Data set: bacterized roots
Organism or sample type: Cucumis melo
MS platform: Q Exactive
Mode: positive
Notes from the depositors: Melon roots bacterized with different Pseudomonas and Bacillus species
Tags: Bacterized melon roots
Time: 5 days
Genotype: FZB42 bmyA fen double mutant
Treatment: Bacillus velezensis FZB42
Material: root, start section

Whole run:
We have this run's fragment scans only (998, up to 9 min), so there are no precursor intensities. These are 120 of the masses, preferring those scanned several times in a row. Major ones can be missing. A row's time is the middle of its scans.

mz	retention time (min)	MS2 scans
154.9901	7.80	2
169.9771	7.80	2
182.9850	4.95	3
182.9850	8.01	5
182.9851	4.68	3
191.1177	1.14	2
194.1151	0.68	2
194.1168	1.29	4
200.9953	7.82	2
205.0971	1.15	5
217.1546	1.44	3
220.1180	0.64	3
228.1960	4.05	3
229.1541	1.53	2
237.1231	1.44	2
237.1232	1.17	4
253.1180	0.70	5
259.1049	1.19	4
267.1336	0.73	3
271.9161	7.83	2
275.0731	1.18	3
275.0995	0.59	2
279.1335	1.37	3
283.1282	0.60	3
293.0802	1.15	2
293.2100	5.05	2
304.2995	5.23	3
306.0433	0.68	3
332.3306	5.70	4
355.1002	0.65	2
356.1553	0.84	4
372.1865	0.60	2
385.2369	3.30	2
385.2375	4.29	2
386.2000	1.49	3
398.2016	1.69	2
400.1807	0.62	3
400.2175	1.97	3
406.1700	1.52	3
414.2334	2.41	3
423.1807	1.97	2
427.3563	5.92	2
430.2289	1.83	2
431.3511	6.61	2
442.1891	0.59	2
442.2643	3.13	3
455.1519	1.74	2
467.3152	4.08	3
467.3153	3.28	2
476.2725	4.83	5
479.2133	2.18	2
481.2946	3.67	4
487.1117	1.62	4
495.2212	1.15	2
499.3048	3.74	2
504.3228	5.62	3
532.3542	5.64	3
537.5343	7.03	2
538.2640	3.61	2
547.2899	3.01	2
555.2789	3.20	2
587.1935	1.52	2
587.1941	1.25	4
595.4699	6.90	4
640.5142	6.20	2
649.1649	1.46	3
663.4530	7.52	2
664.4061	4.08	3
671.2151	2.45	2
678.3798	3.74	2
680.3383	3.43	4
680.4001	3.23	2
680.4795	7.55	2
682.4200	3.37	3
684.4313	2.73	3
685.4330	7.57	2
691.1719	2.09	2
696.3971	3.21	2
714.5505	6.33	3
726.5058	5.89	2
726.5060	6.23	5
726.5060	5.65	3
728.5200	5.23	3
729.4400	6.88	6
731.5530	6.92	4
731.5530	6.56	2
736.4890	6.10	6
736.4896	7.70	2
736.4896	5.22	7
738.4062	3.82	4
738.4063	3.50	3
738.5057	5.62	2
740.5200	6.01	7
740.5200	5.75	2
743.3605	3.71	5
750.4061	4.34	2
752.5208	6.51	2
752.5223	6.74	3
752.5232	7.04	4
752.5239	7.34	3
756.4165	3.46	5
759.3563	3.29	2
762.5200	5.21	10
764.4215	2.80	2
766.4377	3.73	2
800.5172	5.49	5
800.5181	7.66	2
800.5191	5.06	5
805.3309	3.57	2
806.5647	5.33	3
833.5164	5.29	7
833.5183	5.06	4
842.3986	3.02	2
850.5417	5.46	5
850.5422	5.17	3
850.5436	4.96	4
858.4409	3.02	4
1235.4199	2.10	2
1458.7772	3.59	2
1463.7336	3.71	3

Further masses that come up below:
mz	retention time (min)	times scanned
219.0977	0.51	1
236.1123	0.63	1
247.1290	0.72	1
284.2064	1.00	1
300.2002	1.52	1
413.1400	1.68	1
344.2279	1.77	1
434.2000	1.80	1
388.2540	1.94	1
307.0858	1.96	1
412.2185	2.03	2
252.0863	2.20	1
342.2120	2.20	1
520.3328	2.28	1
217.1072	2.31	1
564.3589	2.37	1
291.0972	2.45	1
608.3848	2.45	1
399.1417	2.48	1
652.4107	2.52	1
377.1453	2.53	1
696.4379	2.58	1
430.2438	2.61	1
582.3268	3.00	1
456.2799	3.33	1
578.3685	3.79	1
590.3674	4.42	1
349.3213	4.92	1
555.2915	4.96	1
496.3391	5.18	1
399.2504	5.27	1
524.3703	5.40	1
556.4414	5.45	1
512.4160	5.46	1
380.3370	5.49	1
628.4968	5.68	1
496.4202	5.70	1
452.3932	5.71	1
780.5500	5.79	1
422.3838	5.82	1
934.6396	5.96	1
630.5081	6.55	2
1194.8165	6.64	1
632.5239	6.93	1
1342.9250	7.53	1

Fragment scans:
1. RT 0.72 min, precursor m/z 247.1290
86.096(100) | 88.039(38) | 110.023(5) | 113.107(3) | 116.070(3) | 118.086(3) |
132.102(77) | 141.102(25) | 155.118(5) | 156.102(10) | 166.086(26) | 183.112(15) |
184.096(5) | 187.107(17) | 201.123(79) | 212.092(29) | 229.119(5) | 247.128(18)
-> C10H18N2O5, [M+H]+: aspartylleucine or an isomer (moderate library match). N(C(=O)C(N)CC(=O)O)C(CC(C)C)C(=O)O.
Peaks:
- 247.128 C10H19N2O5+ precursor
- 229.119 C10H17N2O4+ (H2O lost)
- 212.092 C10H14NO4+ (H2O + NH3 lost)
- 201.123 C9H17N2O3+ (CH2O2 lost)
- 187.107 C8H15N2O3+ (C2H4O2 lost)
- 184.096 C9H14NO3+ (CH5NO2 lost)
- 183.112 C9H15N2O2+ (CH2O2 + H2O lost)
- 166.086 C9H12NO2+
- 156.102 C8H14NO2+ (C2H5NO3 lost)
- 155.118 C8H15N2O+ (C2H4O4 lost)
- 141.102 C7H13N2O+ (C3H6O4 lost)
- 132.102 C6H14NO2+ (C4H5NO3 lost)
- 116.070 C5H10NO2+ (C5H9NO3 lost)
- 113.107 C6H13N2+ (C4H6O5 lost)
- 110.023 C5H4NO2+
- 88.039 C3H6NO2+ (C7H13NO3 lost)
- 86.096 C5H12N+ (C5H7NO5 lost)

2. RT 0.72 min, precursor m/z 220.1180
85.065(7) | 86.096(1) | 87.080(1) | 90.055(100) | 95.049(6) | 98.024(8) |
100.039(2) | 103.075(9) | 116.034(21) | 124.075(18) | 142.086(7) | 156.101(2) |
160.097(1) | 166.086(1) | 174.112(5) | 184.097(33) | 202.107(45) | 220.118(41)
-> Level 2: pantothenic acid | C9H17NO5 | [M+H]+ | CC(C)(CO)C(O)C(=O)NCCC(=O)O.
Peaks:
- 220.118 C9H18NO5+ precursor
- 202.107 C9H16NO4+ (H2O lost)
- 184.097 C9H14NO3+ (2 H2O lost)
- 174.112 C8H16NO3+ (CH2O2 lost)
- 166.086 C9H12NO2+ (3 H2O lost)
- 160.097 C7H14NO3+ from *CNC(=O)C(O)C(C)(C)CO
- 156.101 C8H14NO2+ (CH2O2 + H2O lost)
- 142.086 C7H12NO2+ (C2H6O3 lost)
- 124.075 C7H10NO+
- 116.034 C4H6NO3+ from *C(=O)NCCC(=O)O
- 103.075 C5H11O2+ from *C(O)C(C)(C)CO
- 100.039 C4H6NO2+ (C5H12O3 lost)
- 98.024 C4H4NO2+
- 95.049 C6H7O+
- 90.055 C3H8NO2+ (C6H10O3 lost)
- 87.080 C5H11O+ (C4H7NO4 lost)
- 86.096 C5H12N+ (C4H6O5 lost)
- 85.065 C5H9O+ (C4H9NO4 lost)

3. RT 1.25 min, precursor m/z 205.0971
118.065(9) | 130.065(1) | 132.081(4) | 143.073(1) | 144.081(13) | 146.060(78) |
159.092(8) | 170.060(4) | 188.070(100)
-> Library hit: Tryptophan; C11H12N2O2; [M+H]+; NC(Cc1c[nH]c2ccccc12)C(=O)O. Could also be O=C(O)CNCc1c[nH]c2ccccc12.
Peaks:
- 188.070 C11H10NO2+ (NH3 lost)
- 170.060 C11H8NO+ (H2O + NH3 lost)
- 159.092 C10H11N2+ (CH2O2 lost)
- 146.060 C9H8NO+ (C2H5NO lost)
- 144.081 C10H10N+ (CH3NO2 lost)
- 132.081 C9H10N+ (C2H3NO2 lost)
- 130.065 C9H8N+ (C2H5NO2 lost)
- 118.065 C8H8N+ (C3H5NO2 lost)

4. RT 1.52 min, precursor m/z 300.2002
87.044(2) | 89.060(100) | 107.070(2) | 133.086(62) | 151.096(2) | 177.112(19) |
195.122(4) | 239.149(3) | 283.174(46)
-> Best structure, with high confidence: Hexaethylene glycol, OCCOCCOCCOCCOCCOCCO (C12H26O7, [M+NH4]+). Class: Organooxygen compounds.
Ranked candidates for C12H26O7 [M+NH4]+:
- Hexaethylene glycol, OCCOCCOCCOCCOCCOCCO 0.95
- not listed 0.05
Peaks:
- 283.174 C12H27O7+ (NH3 lost)
- 133.086 C6H13O3+ from *CCOCCOCCO
- 89.060 C4H9O2+ from *CCOCCO

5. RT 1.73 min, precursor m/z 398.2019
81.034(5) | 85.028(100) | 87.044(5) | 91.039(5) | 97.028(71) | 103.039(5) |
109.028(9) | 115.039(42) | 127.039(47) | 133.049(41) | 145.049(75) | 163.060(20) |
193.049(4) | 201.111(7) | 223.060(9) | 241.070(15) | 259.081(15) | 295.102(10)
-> Tentatively C=C(C)CCOC1OC(COC2OCC(O)C(O)C2O)C(O)C(O)C1O or a related isomer (C16H28O10, [M+NH4]+).
Ranked candidates for C16H28O10 [M+NH4]+:
- C=C(C)CCOC1OC(COC2OCC(O)C(O)C2O)C(O)C(O)C1O 0.08
- C=C(C)CCOC1OC(COC2OC(CO)C(O)C2O)C(O)C(O)C1O 0.05
- CCC=CCOC1OC(COC2OCC(O)C(O)C2O)C(O)C(O)C1O 0.05
- not listed 0.82
Peaks:
- 295.102 C11H19O9+ (C5H13NO lost)
- 201.111 C10H17O4+ (C6H15NO6 lost)
- 193.049 C10H9O4+
- 163.060 C6H11O5+
- 145.049 C6H9O4+
- 133.049 C5H9O4+
- 127.039 C6H7O3+
- 115.039 C5H7O3+
- 109.028 C6H5O2+
- 103.039 C4H7O3+
- 97.028 C5H5O2+
- 91.039 C3H7O3+
- 87.044 C4H7O2+
- 85.028 C4H5O2+
- 81.034 C5H5O+

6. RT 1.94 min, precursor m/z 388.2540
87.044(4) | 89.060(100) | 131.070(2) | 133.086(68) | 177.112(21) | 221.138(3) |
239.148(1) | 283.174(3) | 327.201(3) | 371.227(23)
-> Best structure, with high confidence: Octaethylene glycol, OCCOCCOCCOCCOCCOCCOCCOCCO (C16H34O9, [M+NH4]+). Class: Organooxygen compounds.
Ranked candidates for C16H34O9 [M+NH4]+:
- Octaethylene glycol, OCCOCCOCCOCCOCCOCCOCCOCCO 0.91
- not listed 0.09
Peaks:
- 371.227 C16H35O9+ (NH3 lost)
- 177.112 C8H17O4+ from *CCOCCOCCOCCO
- 133.086 C6H13O3+ from *CCOCCOCCO
- 89.060 C4H9O2+ from *CCOCCO

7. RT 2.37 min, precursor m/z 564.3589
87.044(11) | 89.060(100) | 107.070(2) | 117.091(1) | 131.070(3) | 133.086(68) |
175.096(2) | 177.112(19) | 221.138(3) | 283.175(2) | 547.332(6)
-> C24H50O13, seen as [M+NH4]+. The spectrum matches dodecaethylene glycol, OCCOCCOCCOCCOCCOCCOCCOCCOCCOCCOCCOCCO (MSI level 2).
Peaks:
- 547.332 C24H51O13+ (NH3 lost)
- 221.138 C10H21O5+ from *CCOCCOCCOCCOCCO
- 177.112 C8H17O4+ from *CCOCCOCCOCCO
- 175.096 C8H15O4+
- 133.086 C6H13O3+ from *CCOCCOCCO
- 131.070 C6H11O3+
- 117.091 C6H13O2+
- 89.060 C4H9O2+ from *CCOCCO
- 87.044 C4H7O2+

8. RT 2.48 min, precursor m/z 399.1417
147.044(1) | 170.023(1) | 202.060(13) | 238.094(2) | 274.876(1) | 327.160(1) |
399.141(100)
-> Tentatively COc1cc(C(O)C(CO)Oc2ccc(C=CCO)cc2OC)ccc1O or a related isomer (C20H24O7, [M+Na]+). This scan alone may not settle the call.
Ranked candidates for C20H24O7 [M+Na]+:
- COc1cc(C(O)C(CO)Oc2ccc(C=CCO)cc2OC)ccc1O 0.39
- not listed 0.61
Peaks:
- 399.141 C20H24NaO7+ precursor
- 202.060 C10H11NaO3+•
- 147.044 C9H7O2+

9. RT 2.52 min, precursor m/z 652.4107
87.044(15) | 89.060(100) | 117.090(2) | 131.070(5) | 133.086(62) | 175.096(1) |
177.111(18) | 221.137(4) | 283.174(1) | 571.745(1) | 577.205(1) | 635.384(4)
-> C28H58O15, [M+NH4]+: HO-PEG14-OH or an isomer (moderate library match). OCCOCCOCCOCCOCCOCCOCCOCCOCCOCCOCCOCCOCCOCCO.
Peaks:
- 221.137 C10H21O5+
- 177.111 C8H17O4+
- 175.096 C8H15O4+
- 133.086 C6H13O3+
- 131.070 C6H11O3+
- 117.090 C6H13O2+
- 89.060 C4H9O2+
- 87.044 C4H7O2+

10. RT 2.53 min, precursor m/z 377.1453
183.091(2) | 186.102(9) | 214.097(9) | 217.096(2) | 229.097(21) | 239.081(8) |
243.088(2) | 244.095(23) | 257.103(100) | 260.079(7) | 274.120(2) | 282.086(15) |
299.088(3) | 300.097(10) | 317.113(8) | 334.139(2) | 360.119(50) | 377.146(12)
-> [M+H]+ of C17H20N4O6, probably Riboflavin, Cc1cc2nc3c(=O)[nH]c(=O)nc-3n(CC(O)C(O)C(O)CO)c2cc1C. Class: Pteridines and derivatives.
Ranked candidates for C17H20N4O6 [M+H]+:
- Riboflavin, Cc1cc2nc3c(=O)[nH]c(=O)nc-3n(CC(O)C(O)C(O)CO)c2cc1C 0.83
- not listed 0.17
Peaks:
- 377.146 C17H21N4O6+ precursor
- 360.119 C17H18N3O6+ (NH3 lost)
- 317.113 C16H17N2O5+ (CH4N2O lost)
- 300.097 C15H14N3O4+ (C2H7NO2 lost)
- 282.086 C15H12N3O3+
- 257.103 C13H13N4O2+ from *Cn1c2nc(=O)[nH]c(=O)c-2nc2cc(C)c(C)cc21
- 239.081 C14H11N2O2+ (C3H10N2O4 lost)
- 229.097 C13H13N2O2+ (C4H8N2O4 lost)
- 214.097 C12H12N3O+ (C5H9NO5 lost)
- 186.102 C11H12N3+ (C6H9NO6 lost)

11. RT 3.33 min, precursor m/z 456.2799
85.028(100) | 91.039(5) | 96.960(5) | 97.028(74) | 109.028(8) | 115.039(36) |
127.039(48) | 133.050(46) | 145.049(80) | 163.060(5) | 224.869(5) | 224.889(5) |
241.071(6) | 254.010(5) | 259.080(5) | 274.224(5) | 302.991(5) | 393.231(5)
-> Tentatively CCCCCCCCOC1OC(COC2OC(C)C(O)C(O)C2O)C(O)C(O)C1O or a related isomer (C20H38O10, [M+NH4]+).
Peaks:
- 241.071 C11H13O6+
- 163.060 C6H11O5+
- 145.049 C6H9O4+
- 133.050 C5H9O4+
- 127.039 C6H7O3+
- 115.039 C5H7O3+
- 109.028 C6H5O2+
- 97.028 C5H5O2+
- 91.039 C3H7O3+
- 85.028 C4H5O2+

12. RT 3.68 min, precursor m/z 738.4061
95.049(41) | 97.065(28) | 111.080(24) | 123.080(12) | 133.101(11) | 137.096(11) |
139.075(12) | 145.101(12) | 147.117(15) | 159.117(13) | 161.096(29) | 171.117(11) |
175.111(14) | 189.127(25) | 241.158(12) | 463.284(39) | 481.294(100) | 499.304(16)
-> Cucurbitacin B 2-O-beta-D-glucoside, C38H56O13, [M+NH4]+, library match (level 2). SMILES CC(=O)OC(C)(C)C=CC(=O)C(C)(O)C1C(O)CC2(C)C3CC=C4C(CC(OC5OC(CO)C(O)C(O)C5O)C(=O)C4(C)C)C3(C)C(=O)CC12C No standard was run, so an isomer is possible.
Peaks:
- 481.294 C30H41O5+
- 241.158 C17H21O+
- 189.127 C13H17O+
- 175.111 C12H15O+
- 171.117 C13H15+
- 161.096 C11H13O+
- 159.117 C12H15+
- 147.117 C11H15+
- 145.101 C11H13+
- 139.075 C8H11O2+
- 137.096 C9H13O+
- 133.101 C10H13+
- 123.080 C8H11O+
- 111.080 C7H11O+
- 97.065 C6H9O+
- 95.049 C6H7O+

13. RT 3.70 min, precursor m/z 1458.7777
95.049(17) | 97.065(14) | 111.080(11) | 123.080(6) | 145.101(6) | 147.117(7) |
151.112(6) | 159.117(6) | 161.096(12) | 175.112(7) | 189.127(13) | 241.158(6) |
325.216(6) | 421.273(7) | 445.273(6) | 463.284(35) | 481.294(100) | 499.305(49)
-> Tentatively Cucurbitacin B 2-O-beta-D-glucoside, CC(=O)OC(C)(C)C=CC(=O)C(C)(O)C1C(O)CC2(C)C3CC=C4C(CC(OC5OC(CO)C(O)C(O)C5O)C(=O)C4(C)C)C3(C)C(=O)CC12C or a related isomer (C38H56O13, [2M+NH4]+). This ion alone may not settle the call.
Peaks:
- 499.305 C30H43O6+
- 481.294 C30H41O5+
- 463.284 C30H39O4+
- 445.273 C30H37O3+
- 421.273 C28H37O3+
- 325.216 C22H29O2+
- 241.158 C17H21O+
- 189.127 C13H17O+
- 175.112 C12H15O+
- 161.096 C11H13O+
- 159.117 C12H15+
- 151.112 C10H15O+
- 147.117 C11H15+
- 145.101 C11H13+
- 123.080 C8H11O+
- 111.080 C7H11O+
- 97.065 C6H9O+
- 95.049 C6H7O+

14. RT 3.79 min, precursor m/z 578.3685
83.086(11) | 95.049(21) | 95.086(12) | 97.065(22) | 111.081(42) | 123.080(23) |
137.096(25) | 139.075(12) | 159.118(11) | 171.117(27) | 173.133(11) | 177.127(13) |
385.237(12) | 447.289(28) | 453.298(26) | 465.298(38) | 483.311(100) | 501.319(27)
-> C32H48O8, [M+NH4]+: Cucurbitacin q1 or an isomer (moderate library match). CC(=O)OC(C)(C)C=CC(=O)C(C)(O)C1C(O)CC2(C)C3CC=C4C(CC(O)C(O)C4(C)C)C3(C)C(=O)CC12C.
Peaks:
- 501.319 C30H45O6+ (C2H7NO2 lost)
- 483.311 C30H43O5+
- 465.298 C30H41O4+
- 447.289 C30H39O3+
- 173.133 C13H17+
- 171.117 C13H15+
- 139.075 C8H11O2+
- 137.096 C9H13O+
- 123.080 C8H11O+
- 111.081 C7H11O+
- 97.065 C6H9O+
- 95.086 C7H11+
- 95.049 C6H7O+

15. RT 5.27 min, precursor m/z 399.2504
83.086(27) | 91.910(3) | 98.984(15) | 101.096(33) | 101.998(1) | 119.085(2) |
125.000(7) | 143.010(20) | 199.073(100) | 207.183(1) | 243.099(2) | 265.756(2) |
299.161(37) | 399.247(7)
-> [M+H]+ of Tri(butoxyethyl)phosphate (C18H39O7P); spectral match. CCCCOCCOP(=O)(OCCOCCCC)OCCOCCCC.
Peaks:
- 399.247 C18H40O7P+ precursor
- 299.161 C12H28O6P+ from *OP(=O)(OCCOCCCC)OCCOCCCC
- 243.099 C8H20O6P+ (C10H20O lost)
- 199.073 C6H16O5P+
- 143.010 C2H8O5P+
- 125.000 C2H6O4P+
- 101.096 C6H13O+ from *CCOCCCC
- 98.984 H4O4P+
- 83.086 C6H11+

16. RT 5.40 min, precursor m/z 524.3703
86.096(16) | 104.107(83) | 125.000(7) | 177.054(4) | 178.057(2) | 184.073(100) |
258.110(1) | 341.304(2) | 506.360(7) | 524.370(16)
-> lysophosphatidylcholine; LPC 18:0; C26H54NO7P; [M+H]+. The spectrum gives chain length, not branching or attachment site.
Peaks:
- 524.370 C26H55NO7P+ precursor
- 506.360 C26H53NO6P+ (H2O lost)
- 184.073 C5H15NO4P+
- 125.000 C2H6O4P+
- 104.107 C5H14NO+
- 86.096 C5H12N+

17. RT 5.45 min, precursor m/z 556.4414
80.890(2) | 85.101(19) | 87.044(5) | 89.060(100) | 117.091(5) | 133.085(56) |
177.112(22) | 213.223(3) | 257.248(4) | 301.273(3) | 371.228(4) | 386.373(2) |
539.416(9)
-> Tentatively Octaethylene glycol monododecyl ether, CCCCCCCCCCCCOCCOCCOCCOCCOCCOCCOCCOCCO or a related isomer (C28H58O9, [M+NH4]+).
Peaks:
- 539.416 C28H59O9+ (NH3 lost)
- 371.228 C16H35O9+ (C12H27N lost)
- 257.248 C16H33O2+
- 177.112 C8H17O4+
- 133.085 C6H13O3+
- 117.091 C6H13O2+
- 89.060 C4H9O2+
- 87.044 C4H7O2+
- 85.101 C6H13+

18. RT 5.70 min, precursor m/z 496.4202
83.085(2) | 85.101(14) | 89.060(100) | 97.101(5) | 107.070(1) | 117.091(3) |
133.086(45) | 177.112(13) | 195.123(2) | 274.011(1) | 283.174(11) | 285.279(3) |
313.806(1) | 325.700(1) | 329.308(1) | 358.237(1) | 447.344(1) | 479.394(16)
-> Tentatively 3,6,9,12,15,18-Hexaoxadotriacontan-1-ol, CCCCCCCCCCCCCCOCCOCCOCCOCCOCCOCCO or a related isomer (C26H54O7, [M+NH4]+).
Peaks:
- 479.394 C26H55O7+ (NH3 lost)
- 283.174 C12H27O7+
- 97.101 C7H13+
- 85.101 C6H13+

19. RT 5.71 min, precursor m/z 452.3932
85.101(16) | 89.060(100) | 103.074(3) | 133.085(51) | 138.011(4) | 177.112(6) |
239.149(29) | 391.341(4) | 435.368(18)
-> Likely CCCCCCCCCCCCCCOCCOCCOCCOCCOCCO or a close isomer (C24H50O6, [M+NH4]+).
Peaks:
- 435.368 C24H51O6+ (NH3 lost)
- 239.149 C10H23O6+
- 85.101 C6H13+

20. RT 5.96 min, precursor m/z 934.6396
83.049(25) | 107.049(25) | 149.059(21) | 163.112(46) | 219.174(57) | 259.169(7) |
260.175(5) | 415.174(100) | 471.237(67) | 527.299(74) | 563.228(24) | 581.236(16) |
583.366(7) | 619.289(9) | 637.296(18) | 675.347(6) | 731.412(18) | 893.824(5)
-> [M+NH4]+ of C56H84O10, probably CC(C)(C)c1cc(CCC(=O)OCC(CO)(COC(=O)CCc2cc(C(C)(C)C)c(O)c(C(C)(C)C)c2)COC(=O)CCc2cc(C(C)(C)C)c(O)c(C(C)(C)C)c2)cc(C(C)(C)C)c1O.
Ranked candidates for C56H84O10 [M+NH4]+:
- CC(C)(C)c1cc(CCC(=O)OCC(CO)(COC(=O)CCc2cc(C(C)(C)C)c(O)c(C(C)(C)C)c2)COC(=O)CCc2cc(C(C)(C)C)c(O)c(C(C)(C)C)c2)cc(C(C)(C)C)c1O 0.74
- not listed 0.26
Peaks:
- 581.236 C32H37O10+
- 527.299 C31H43O7+
- 471.237 C27H35O7+
- 415.174 C23H27O7+
- 259.169 C17H23O2+
- 219.174 C15H23O+ from *Cc1cc(C(C)(C)C)c(O)c(C(C)(C)C)c1
- 163.112 C11H15O+
- 149.059 C9H9O2+
- 107.049 C7H7O+ hydroxybenzyl
- 83.049 C5H7O+

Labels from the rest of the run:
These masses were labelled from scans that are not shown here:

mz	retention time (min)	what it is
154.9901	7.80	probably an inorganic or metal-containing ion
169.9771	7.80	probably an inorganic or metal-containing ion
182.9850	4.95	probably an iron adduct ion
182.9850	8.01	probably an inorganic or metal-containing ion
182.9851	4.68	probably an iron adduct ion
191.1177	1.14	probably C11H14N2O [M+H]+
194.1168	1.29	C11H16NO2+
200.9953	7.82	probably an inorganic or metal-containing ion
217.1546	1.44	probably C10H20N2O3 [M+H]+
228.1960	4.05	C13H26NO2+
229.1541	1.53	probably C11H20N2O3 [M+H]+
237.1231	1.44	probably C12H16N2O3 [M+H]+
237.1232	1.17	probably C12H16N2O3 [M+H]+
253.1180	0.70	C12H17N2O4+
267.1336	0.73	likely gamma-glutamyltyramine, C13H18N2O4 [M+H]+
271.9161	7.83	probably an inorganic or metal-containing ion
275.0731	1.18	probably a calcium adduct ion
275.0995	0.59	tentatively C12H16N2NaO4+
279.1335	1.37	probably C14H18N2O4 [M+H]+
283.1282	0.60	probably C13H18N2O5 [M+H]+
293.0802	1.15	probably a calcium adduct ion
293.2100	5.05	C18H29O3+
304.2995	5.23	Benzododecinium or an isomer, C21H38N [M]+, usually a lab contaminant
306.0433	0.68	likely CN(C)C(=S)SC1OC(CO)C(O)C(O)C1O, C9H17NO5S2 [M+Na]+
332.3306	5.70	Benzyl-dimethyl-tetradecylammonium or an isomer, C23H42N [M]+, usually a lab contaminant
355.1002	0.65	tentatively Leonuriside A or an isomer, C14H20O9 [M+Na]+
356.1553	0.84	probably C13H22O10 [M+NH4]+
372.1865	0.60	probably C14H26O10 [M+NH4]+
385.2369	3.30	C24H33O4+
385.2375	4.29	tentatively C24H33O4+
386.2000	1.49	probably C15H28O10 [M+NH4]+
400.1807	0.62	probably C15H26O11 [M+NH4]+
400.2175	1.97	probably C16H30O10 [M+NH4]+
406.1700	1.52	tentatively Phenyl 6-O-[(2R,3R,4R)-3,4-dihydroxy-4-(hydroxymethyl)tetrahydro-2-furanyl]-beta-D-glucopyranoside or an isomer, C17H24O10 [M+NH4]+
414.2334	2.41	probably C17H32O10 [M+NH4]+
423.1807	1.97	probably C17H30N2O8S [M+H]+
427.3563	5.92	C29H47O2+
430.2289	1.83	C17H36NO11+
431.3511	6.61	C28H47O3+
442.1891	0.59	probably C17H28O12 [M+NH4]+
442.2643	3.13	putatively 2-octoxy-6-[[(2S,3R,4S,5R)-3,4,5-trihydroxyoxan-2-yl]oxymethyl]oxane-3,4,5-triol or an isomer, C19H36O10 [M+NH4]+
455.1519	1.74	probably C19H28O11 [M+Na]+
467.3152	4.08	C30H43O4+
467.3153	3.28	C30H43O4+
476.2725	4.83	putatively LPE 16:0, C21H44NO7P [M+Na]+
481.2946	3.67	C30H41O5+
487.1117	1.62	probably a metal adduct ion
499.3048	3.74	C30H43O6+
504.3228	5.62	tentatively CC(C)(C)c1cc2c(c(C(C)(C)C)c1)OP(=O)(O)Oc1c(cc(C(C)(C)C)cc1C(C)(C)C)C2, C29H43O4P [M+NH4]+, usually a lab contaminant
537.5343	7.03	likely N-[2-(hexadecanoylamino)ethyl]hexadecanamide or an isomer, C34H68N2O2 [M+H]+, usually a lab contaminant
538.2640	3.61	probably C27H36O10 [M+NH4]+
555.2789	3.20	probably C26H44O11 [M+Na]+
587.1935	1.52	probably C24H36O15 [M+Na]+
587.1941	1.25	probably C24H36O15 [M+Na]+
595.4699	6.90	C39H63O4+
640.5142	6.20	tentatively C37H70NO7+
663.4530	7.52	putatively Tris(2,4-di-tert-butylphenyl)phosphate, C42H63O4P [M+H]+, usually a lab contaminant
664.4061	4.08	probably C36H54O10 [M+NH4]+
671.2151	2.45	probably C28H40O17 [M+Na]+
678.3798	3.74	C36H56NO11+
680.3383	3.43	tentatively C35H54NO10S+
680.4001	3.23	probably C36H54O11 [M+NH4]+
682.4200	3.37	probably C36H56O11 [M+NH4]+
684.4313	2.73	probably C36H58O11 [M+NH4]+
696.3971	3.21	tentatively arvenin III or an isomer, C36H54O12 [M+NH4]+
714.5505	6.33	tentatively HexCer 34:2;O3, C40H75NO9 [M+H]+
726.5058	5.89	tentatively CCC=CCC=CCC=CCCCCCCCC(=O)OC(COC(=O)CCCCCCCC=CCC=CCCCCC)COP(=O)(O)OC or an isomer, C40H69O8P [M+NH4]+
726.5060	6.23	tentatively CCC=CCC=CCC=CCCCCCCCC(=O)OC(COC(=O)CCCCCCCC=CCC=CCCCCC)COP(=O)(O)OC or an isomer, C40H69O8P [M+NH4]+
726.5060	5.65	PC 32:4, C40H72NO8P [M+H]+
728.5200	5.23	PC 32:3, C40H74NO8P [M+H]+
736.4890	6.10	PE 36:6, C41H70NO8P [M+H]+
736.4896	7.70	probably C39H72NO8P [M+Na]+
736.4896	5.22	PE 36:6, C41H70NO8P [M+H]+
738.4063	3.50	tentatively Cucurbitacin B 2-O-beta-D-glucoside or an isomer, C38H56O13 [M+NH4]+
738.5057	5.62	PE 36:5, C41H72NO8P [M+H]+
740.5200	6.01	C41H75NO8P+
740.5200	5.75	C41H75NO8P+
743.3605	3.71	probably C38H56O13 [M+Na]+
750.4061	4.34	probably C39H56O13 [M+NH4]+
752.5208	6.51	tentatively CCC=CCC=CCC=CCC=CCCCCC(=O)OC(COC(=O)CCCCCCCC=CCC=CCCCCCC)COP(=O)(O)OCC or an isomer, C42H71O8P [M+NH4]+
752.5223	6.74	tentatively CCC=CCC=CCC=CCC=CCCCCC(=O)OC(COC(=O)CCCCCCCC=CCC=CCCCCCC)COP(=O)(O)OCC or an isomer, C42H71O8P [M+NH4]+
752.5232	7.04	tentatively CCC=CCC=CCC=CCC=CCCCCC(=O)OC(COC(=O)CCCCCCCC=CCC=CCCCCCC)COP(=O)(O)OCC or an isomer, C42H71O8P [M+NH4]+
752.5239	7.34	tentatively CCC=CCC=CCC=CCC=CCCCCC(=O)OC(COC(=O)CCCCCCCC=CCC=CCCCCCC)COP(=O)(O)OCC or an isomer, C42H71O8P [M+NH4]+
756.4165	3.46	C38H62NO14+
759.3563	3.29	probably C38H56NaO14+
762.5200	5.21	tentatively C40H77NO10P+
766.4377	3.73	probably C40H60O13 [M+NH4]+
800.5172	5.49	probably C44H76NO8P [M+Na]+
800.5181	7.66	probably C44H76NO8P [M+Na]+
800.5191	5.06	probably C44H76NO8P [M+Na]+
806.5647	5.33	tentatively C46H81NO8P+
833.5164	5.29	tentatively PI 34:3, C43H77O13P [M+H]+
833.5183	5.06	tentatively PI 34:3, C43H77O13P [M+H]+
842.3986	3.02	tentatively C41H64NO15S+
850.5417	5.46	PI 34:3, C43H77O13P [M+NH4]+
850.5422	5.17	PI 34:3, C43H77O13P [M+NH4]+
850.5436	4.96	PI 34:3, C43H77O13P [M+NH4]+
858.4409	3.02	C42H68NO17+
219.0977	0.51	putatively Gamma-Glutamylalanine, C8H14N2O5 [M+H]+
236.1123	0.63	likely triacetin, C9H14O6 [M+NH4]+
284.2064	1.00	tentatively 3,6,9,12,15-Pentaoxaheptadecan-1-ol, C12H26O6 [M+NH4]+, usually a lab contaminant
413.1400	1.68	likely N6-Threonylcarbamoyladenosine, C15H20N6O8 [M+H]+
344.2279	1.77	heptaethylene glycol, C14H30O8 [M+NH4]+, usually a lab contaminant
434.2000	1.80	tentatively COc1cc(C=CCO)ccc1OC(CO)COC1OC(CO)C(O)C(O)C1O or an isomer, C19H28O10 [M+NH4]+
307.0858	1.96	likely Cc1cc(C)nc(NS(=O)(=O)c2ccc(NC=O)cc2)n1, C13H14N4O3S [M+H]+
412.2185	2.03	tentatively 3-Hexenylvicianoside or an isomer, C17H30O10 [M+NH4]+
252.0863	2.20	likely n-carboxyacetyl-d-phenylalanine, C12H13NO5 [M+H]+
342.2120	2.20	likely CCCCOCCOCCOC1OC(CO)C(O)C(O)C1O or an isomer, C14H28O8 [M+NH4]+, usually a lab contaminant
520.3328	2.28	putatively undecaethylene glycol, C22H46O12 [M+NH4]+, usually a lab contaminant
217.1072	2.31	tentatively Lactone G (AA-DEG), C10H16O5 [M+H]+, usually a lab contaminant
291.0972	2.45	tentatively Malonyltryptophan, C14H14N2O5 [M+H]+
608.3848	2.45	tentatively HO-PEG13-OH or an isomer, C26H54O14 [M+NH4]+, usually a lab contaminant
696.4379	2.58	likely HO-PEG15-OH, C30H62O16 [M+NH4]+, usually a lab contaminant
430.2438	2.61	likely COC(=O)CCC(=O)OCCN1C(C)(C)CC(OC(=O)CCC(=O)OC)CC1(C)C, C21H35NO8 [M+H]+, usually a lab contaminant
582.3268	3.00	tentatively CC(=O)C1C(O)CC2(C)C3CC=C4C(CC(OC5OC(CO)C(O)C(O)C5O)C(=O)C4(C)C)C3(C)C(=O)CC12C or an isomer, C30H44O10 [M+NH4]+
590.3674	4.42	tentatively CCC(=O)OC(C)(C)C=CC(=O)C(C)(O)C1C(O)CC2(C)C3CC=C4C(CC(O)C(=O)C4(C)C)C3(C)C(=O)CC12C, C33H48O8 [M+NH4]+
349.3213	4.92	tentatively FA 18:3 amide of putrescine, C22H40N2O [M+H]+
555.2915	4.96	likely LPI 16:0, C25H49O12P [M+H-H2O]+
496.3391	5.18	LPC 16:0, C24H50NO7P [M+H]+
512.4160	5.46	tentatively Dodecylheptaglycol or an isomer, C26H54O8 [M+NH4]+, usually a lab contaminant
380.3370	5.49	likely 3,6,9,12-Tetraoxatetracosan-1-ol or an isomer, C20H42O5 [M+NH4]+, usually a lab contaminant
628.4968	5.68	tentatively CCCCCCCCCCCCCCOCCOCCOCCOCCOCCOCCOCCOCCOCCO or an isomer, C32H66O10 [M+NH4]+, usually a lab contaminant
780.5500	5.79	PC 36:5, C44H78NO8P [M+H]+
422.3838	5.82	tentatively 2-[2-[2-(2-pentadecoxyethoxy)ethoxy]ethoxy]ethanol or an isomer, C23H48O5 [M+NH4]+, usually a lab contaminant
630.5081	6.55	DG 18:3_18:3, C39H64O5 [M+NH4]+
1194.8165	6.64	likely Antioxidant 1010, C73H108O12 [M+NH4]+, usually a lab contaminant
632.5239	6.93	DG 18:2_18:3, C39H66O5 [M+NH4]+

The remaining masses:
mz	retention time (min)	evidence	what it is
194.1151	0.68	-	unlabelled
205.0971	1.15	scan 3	putatively Tryptophan or an isomer, C11H12N2O2 [M+H]+
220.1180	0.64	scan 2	putatively pantothenic acid, C9H17NO5 [M+H]+
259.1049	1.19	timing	probably [M+Na]+ of the molecule that gives 237.1232 (C12H16N2O3)
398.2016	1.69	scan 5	tentatively C=C(C)CCOC1OC(COC2OCC(O)C(O)C2O)C(O)C(O)C1O or an isomer, C16H28O10 [M+NH4]+
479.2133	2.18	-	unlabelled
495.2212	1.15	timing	probably [2M+Na]+ of the molecule that gives 237.1232 (C12H16N2O3)
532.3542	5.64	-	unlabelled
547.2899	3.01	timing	probably [M+H-H2O]+ of the molecule that gives 582.3268 (C30H44O10)
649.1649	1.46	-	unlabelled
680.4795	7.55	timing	probably [M+NH4]+ of the molecule that gives 663.4530 (putatively Tris(2,4-di-tert-butylphenyl)phosphate), usually a lab contaminant
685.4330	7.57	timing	probably [M+Na]+ of the molecule that gives 663.4530 (putatively Tris(2,4-di-tert-butylphenyl)phosphate), usually a lab contaminant
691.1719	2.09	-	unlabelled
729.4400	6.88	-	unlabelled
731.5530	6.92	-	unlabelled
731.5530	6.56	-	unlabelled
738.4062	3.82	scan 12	putatively Cucurbitacin B 2-O-beta-D-glucoside or an isomer, C38H56O13 [M+NH4]+
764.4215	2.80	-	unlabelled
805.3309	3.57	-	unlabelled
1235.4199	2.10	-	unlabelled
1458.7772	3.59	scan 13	tentatively Cucurbitacin B 2-O-beta-D-glucoside or an isomer, C38H56O13 [2M+NH4]+
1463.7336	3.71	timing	probably [2M+Na]+ of the molecule that gives 743.3605 (C38H56O13)
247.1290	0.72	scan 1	tentatively aspartylleucine or an isomer, C10H18N2O5 [M+H]+
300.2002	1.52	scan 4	Hexaethylene glycol, C12H26O7 [M+NH4]+, usually a lab contaminant
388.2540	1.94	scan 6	Octaethylene glycol, C16H34O9 [M+NH4]+, usually a lab contaminant
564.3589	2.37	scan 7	putatively dodecaethylene glycol, C24H50O13 [M+NH4]+, usually a lab contaminant
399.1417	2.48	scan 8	tentatively COc1cc(C(O)C(CO)Oc2ccc(C=CCO)cc2OC)ccc1O or an isomer, C20H24O7 [M+Na]+
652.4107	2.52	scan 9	tentatively HO-PEG14-OH or an isomer, C28H58O15 [M+NH4]+, usually a lab contaminant
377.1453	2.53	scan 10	likely Riboflavin, C17H20N4O6 [M+H]+
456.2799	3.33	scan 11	tentatively CCCCCCCCOC1OC(COC2OC(C)C(O)C(O)C2O)C(O)C(O)C1O or an isomer, C20H38O10 [M+NH4]+
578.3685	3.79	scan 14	tentatively Cucurbitacin q1 or an isomer, C32H48O8 [M+NH4]+
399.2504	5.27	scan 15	putatively Tri(butoxyethyl)phosphate, C18H39O7P [M+H]+, usually a lab contaminant
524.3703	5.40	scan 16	LPC 18:0, C26H54NO7P [M+H]+
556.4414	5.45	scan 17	tentatively Octaethylene glycol monododecyl ether or an isomer, C28H58O9 [M+NH4]+, usually a lab contaminant
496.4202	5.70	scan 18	tentatively 3,6,9,12,15,18-Hexaoxadotriacontan-1-ol or an isomer, C26H54O7 [M+NH4]+, usually a lab contaminant
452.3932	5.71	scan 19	likely CCCCCCCCCCCCCCOCCOCCOCCOCCOCCO or an isomer, C24H50O6 [M+NH4]+, usually a lab contaminant
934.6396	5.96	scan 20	likely CC(C)(C)c1cc(CCC(=O)OCC(CO)(COC(=O)CCc2cc(C(C)(C)C)c(O)c(C(C)(C)C)c2)COC(=O)CCc2cc(C(C)(C)C)c(O)c(C(C)(C)C)c2)cc(C(C)(C)C)c1O, C56H84O10 [M+NH4]+, usually a lab contaminant
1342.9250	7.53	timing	probably [2M+NH4]+ of the molecule that gives 663.4530 (putatively Tris(2,4-di-tert-butylphenyl)phosphate), usually a lab contaminant

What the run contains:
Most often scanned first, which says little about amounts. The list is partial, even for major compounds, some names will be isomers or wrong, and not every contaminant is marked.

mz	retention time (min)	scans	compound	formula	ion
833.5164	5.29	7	tentatively PI 34:3	C43H77O13P	[M+H]+
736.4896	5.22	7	PE 36:6	C41H70NO8P	[M+H]+
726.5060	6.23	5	tentatively CCC=CCC=CCC=CCCCCCCCC(=O)OC(COC(=O)CCCCCCCC=CCC=CCCCCC)COP(=O)(O)OC or an isomer	C40H69O8P	[M+NH4]+
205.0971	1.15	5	putatively Tryptophan or an isomer	C11H12N2O2	[M+H]+
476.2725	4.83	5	putatively LPE 16:0	C21H44NO7P	[M+Na]+
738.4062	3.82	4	putatively Cucurbitacin B 2-O-beta-D-glucoside or an isomer	C38H56O13	[M+NH4]+
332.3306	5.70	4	Benzyl-dimethyl-tetradecylammonium or an isomer, usually a lab contaminant	C23H42N	[M]+
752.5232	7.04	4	tentatively CCC=CCC=CCC=CCC=CCCCCC(=O)OC(COC(=O)CCCCCCCC=CCC=CCCCCCC)COP(=O)(O)OCC or an isomer	C42H71O8P	[M+NH4]+
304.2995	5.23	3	Benzododecinium or an isomer, usually a lab contaminant	C21H38N	[M]+
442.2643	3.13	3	putatively 2-octoxy-6-[[(2S,3R,4S,5R)-3,4,5-trihydroxyoxan-2-yl]oxymethyl]oxane-3,4,5-triol or an isomer	C19H36O10	[M+NH4]+
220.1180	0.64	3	putatively pantothenic acid	C9H17NO5	[M+H]+
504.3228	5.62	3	tentatively CC(C)(C)c1cc2c(c(C(C)(C)C)c1)OP(=O)(O)Oc1c(cc(C(C)(C)C)cc1C(C)(C)C)C2, usually a lab contaminant	C29H43O4P	[M+NH4]+
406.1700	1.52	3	tentatively Phenyl 6-O-[(2R,3R,4R)-3,4-dihydroxy-4-(hydroxymethyl)tetrahydro-2-furanyl]-beta-D-glucopyranoside or an isomer	C17H24O10	[M+NH4]+
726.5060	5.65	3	PC 32:4	C40H72NO8P	[M+H]+
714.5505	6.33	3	tentatively HexCer 34:2;O3	C40H75NO9	[M+H]+
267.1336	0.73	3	likely gamma-glutamyltyramine	C13H18N2O4	[M+H]+
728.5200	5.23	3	PC 32:3	C40H74NO8P	[M+H]+
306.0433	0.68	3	likely CN(C)C(=S)SC1OC(CO)C(O)C(O)C1O	C9H17NO5S2	[M+Na]+
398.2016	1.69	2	tentatively C=C(C)CCOC1OC(COC2OCC(O)C(O)C2O)C(O)C(O)C1O or an isomer	C16H28O10	[M+NH4]+
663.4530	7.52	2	putatively Tris(2,4-di-tert-butylphenyl)phosphate, usually a lab contaminant	C42H63O4P	[M+H]+
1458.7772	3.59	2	tentatively Cucurbitacin B 2-O-beta-D-glucoside or an isomer	C38H56O13	[2M+NH4]+
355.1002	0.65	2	tentatively Leonuriside A or an isomer	C14H20O9	[M+Na]+
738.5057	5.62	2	PE 36:5	C41H72NO8P	[M+H]+
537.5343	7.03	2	likely N-[2-(hexadecanoylamino)ethyl]hexadecanamide or an isomer, usually a lab contaminant	C34H68N2O2	[M+H]+
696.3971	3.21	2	tentatively arvenin III or an isomer	C36H54O12	[M+NH4]+
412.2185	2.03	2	tentatively 3-Hexenylvicianoside or an isomer	C17H30O10	[M+NH4]+
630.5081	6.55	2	DG 18:3_18:3	C39H64O5	[M+NH4]+
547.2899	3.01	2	tentatively CC(=O)C1C(O)CC2(C)C3CC=C4C(CC(OC5OC(CO)C(O)C(O)C5O)C(=O)C4(C)C)C3(C)C(=O)CC12C or an isomer	C30H44O10	probably [M+H-H2O]+
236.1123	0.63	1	likely triacetin	C9H14O6	[M+NH4]+
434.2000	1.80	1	tentatively COc1cc(C=CCO)ccc1OC(CO)COC1OC(CO)C(O)C(O)C1O or an isomer	C19H28O10	[M+NH4]+
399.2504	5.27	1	putatively Tri(butoxyethyl)phosphate, usually a lab contaminant	C18H39O7P	[M+H]+
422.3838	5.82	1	tentatively 2-[2-[2-(2-pentadecoxyethoxy)ethoxy]ethoxy]ethanol or an isomer, usually a lab contaminant	C23H48O5	[M+NH4]+
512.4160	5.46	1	tentatively Dodecylheptaglycol or an isomer, usually a lab contaminant	C26H54O8	[M+NH4]+
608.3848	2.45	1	tentatively HO-PEG13-OH or an isomer, usually a lab contaminant	C26H54O14	[M+NH4]+
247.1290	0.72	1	tentatively aspartylleucine or an isomer	C10H18N2O5	[M+H]+
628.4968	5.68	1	tentatively CCCCCCCCCCCCCCOCCOCCOCCOCCOCCOCCOCCOCCOCCO or an isomer, usually a lab contaminant	C32H66O10	[M+NH4]+
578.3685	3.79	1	tentatively Cucurbitacin q1 or an isomer	C32H48O8	[M+NH4]+
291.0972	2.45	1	tentatively Malonyltryptophan	C14H14N2O5	[M+H]+
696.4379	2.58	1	likely HO-PEG15-OH, usually a lab contaminant	C30H62O16	[M+NH4]+
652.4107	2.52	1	tentatively HO-PEG14-OH or an isomer, usually a lab contaminant	C28H58O15	[M+NH4]+
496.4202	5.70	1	tentatively 3,6,9,12,15,18-Hexaoxadotriacontan-1-ol or an isomer, usually a lab contaminant	C26H54O7	[M+NH4]+
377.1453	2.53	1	likely Riboflavin	C17H20N4O6	[M+H]+
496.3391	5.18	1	LPC 16:0	C24H50NO7P	[M+H]+
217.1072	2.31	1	tentatively Lactone G (AA-DEG), usually a lab contaminant	C10H16O5	[M+H]+
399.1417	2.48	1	tentatively COc1cc(C(O)C(CO)Oc2ccc(C=CCO)cc2OC)ccc1O or an isomer	C20H24O7	[M+Na]+
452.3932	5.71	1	likely CCCCCCCCCCCCCCOCCOCCOCCOCCOCCO or an isomer, usually a lab contaminant	C24H50O6	[M+NH4]+
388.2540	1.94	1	Octaethylene glycol, usually a lab contaminant	C16H34O9	[M+NH4]+
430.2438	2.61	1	likely COC(=O)CCC(=O)OCCN1C(C)(C)CC(OC(=O)CCC(=O)OC)CC1(C)C, usually a lab contaminant	C21H35NO8	[M+H]+
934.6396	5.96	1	likely CC(C)(C)c1cc(CCC(=O)OCC(CO)(COC(=O)CCc2cc(C(C)(C)C)c(O)c(C(C)(C)C)c2)COC(=O)CCc2cc(C(C)(C)C)c(O)c(C(C)(C)C)c2)cc(C(C)(C)C)c1O, usually a lab contaminant	C56H84O10	[M+NH4]+
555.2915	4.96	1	likely LPI 16:0	C25H49O12P	[M+H-H2O]+
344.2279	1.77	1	heptaethylene glycol, usually a lab contaminant	C14H30O8	[M+NH4]+
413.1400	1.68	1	likely N6-Threonylcarbamoyladenosine	C15H20N6O8	[M+H]+
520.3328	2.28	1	putatively undecaethylene glycol, usually a lab contaminant	C22H46O12	[M+NH4]+
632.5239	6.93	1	DG 18:2_18:3	C39H66O5	[M+NH4]+
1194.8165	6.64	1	likely Antioxidant 1010, usually a lab contaminant	C73H108O12	[M+NH4]+
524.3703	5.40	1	LPC 18:0	C26H54NO7P	[M+H]+
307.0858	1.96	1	likely Cc1cc(C)nc(NS(=O)(=O)c2ccc(NC=O)cc2)n1	C13H14N4O3S	[M+H]+
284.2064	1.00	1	tentatively 3,6,9,12,15-Pentaoxaheptadecan-1-ol, usually a lab contaminant	C12H26O6	[M+NH4]+
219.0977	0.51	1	putatively Gamma-Glutamylalanine	C8H14N2O5	[M+H]+
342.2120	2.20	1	likely CCCCOCCOCCOC1OC(CO)C(O)C(O)C1O or an isomer, usually a lab contaminant	C14H28O8	[M+NH4]+
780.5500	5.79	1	PC 36:5	C44H78NO8P	[M+H]+
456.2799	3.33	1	tentatively CCCCCCCCOC1OC(COC2OC(C)C(O)C(O)C2O)C(O)C(O)C1O or an isomer	C20H38O10	[M+NH4]+
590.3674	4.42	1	tentatively CCC(=O)OC(C)(C)C=CC(=O)C(C)(O)C1C(O)CC2(C)C3CC=C4C(CC(O)C(=O)C4(C)C)C3(C)C(=O)CC12C	C33H48O8	[M+NH4]+
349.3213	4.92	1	tentatively FA 18:3 amide of putrescine	C22H40N2O	[M+H]+
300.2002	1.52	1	Hexaethylene glycol, usually a lab contaminant	C12H26O7	[M+NH4]+
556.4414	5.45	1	tentatively Octaethylene glycol monododecyl ether or an isomer, usually a lab contaminant	C28H58O9	[M+NH4]+
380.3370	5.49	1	likely 3,6,9,12-Tetraoxatetracosan-1-ol or an isomer, usually a lab contaminant	C20H42O5	[M+NH4]+
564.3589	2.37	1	putatively dodecaethylene glycol, usually a lab contaminant	C24H50O13	[M+NH4]+
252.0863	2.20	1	likely n-carboxyacetyl-d-phenylalanine	C12H13NO5	[M+H]+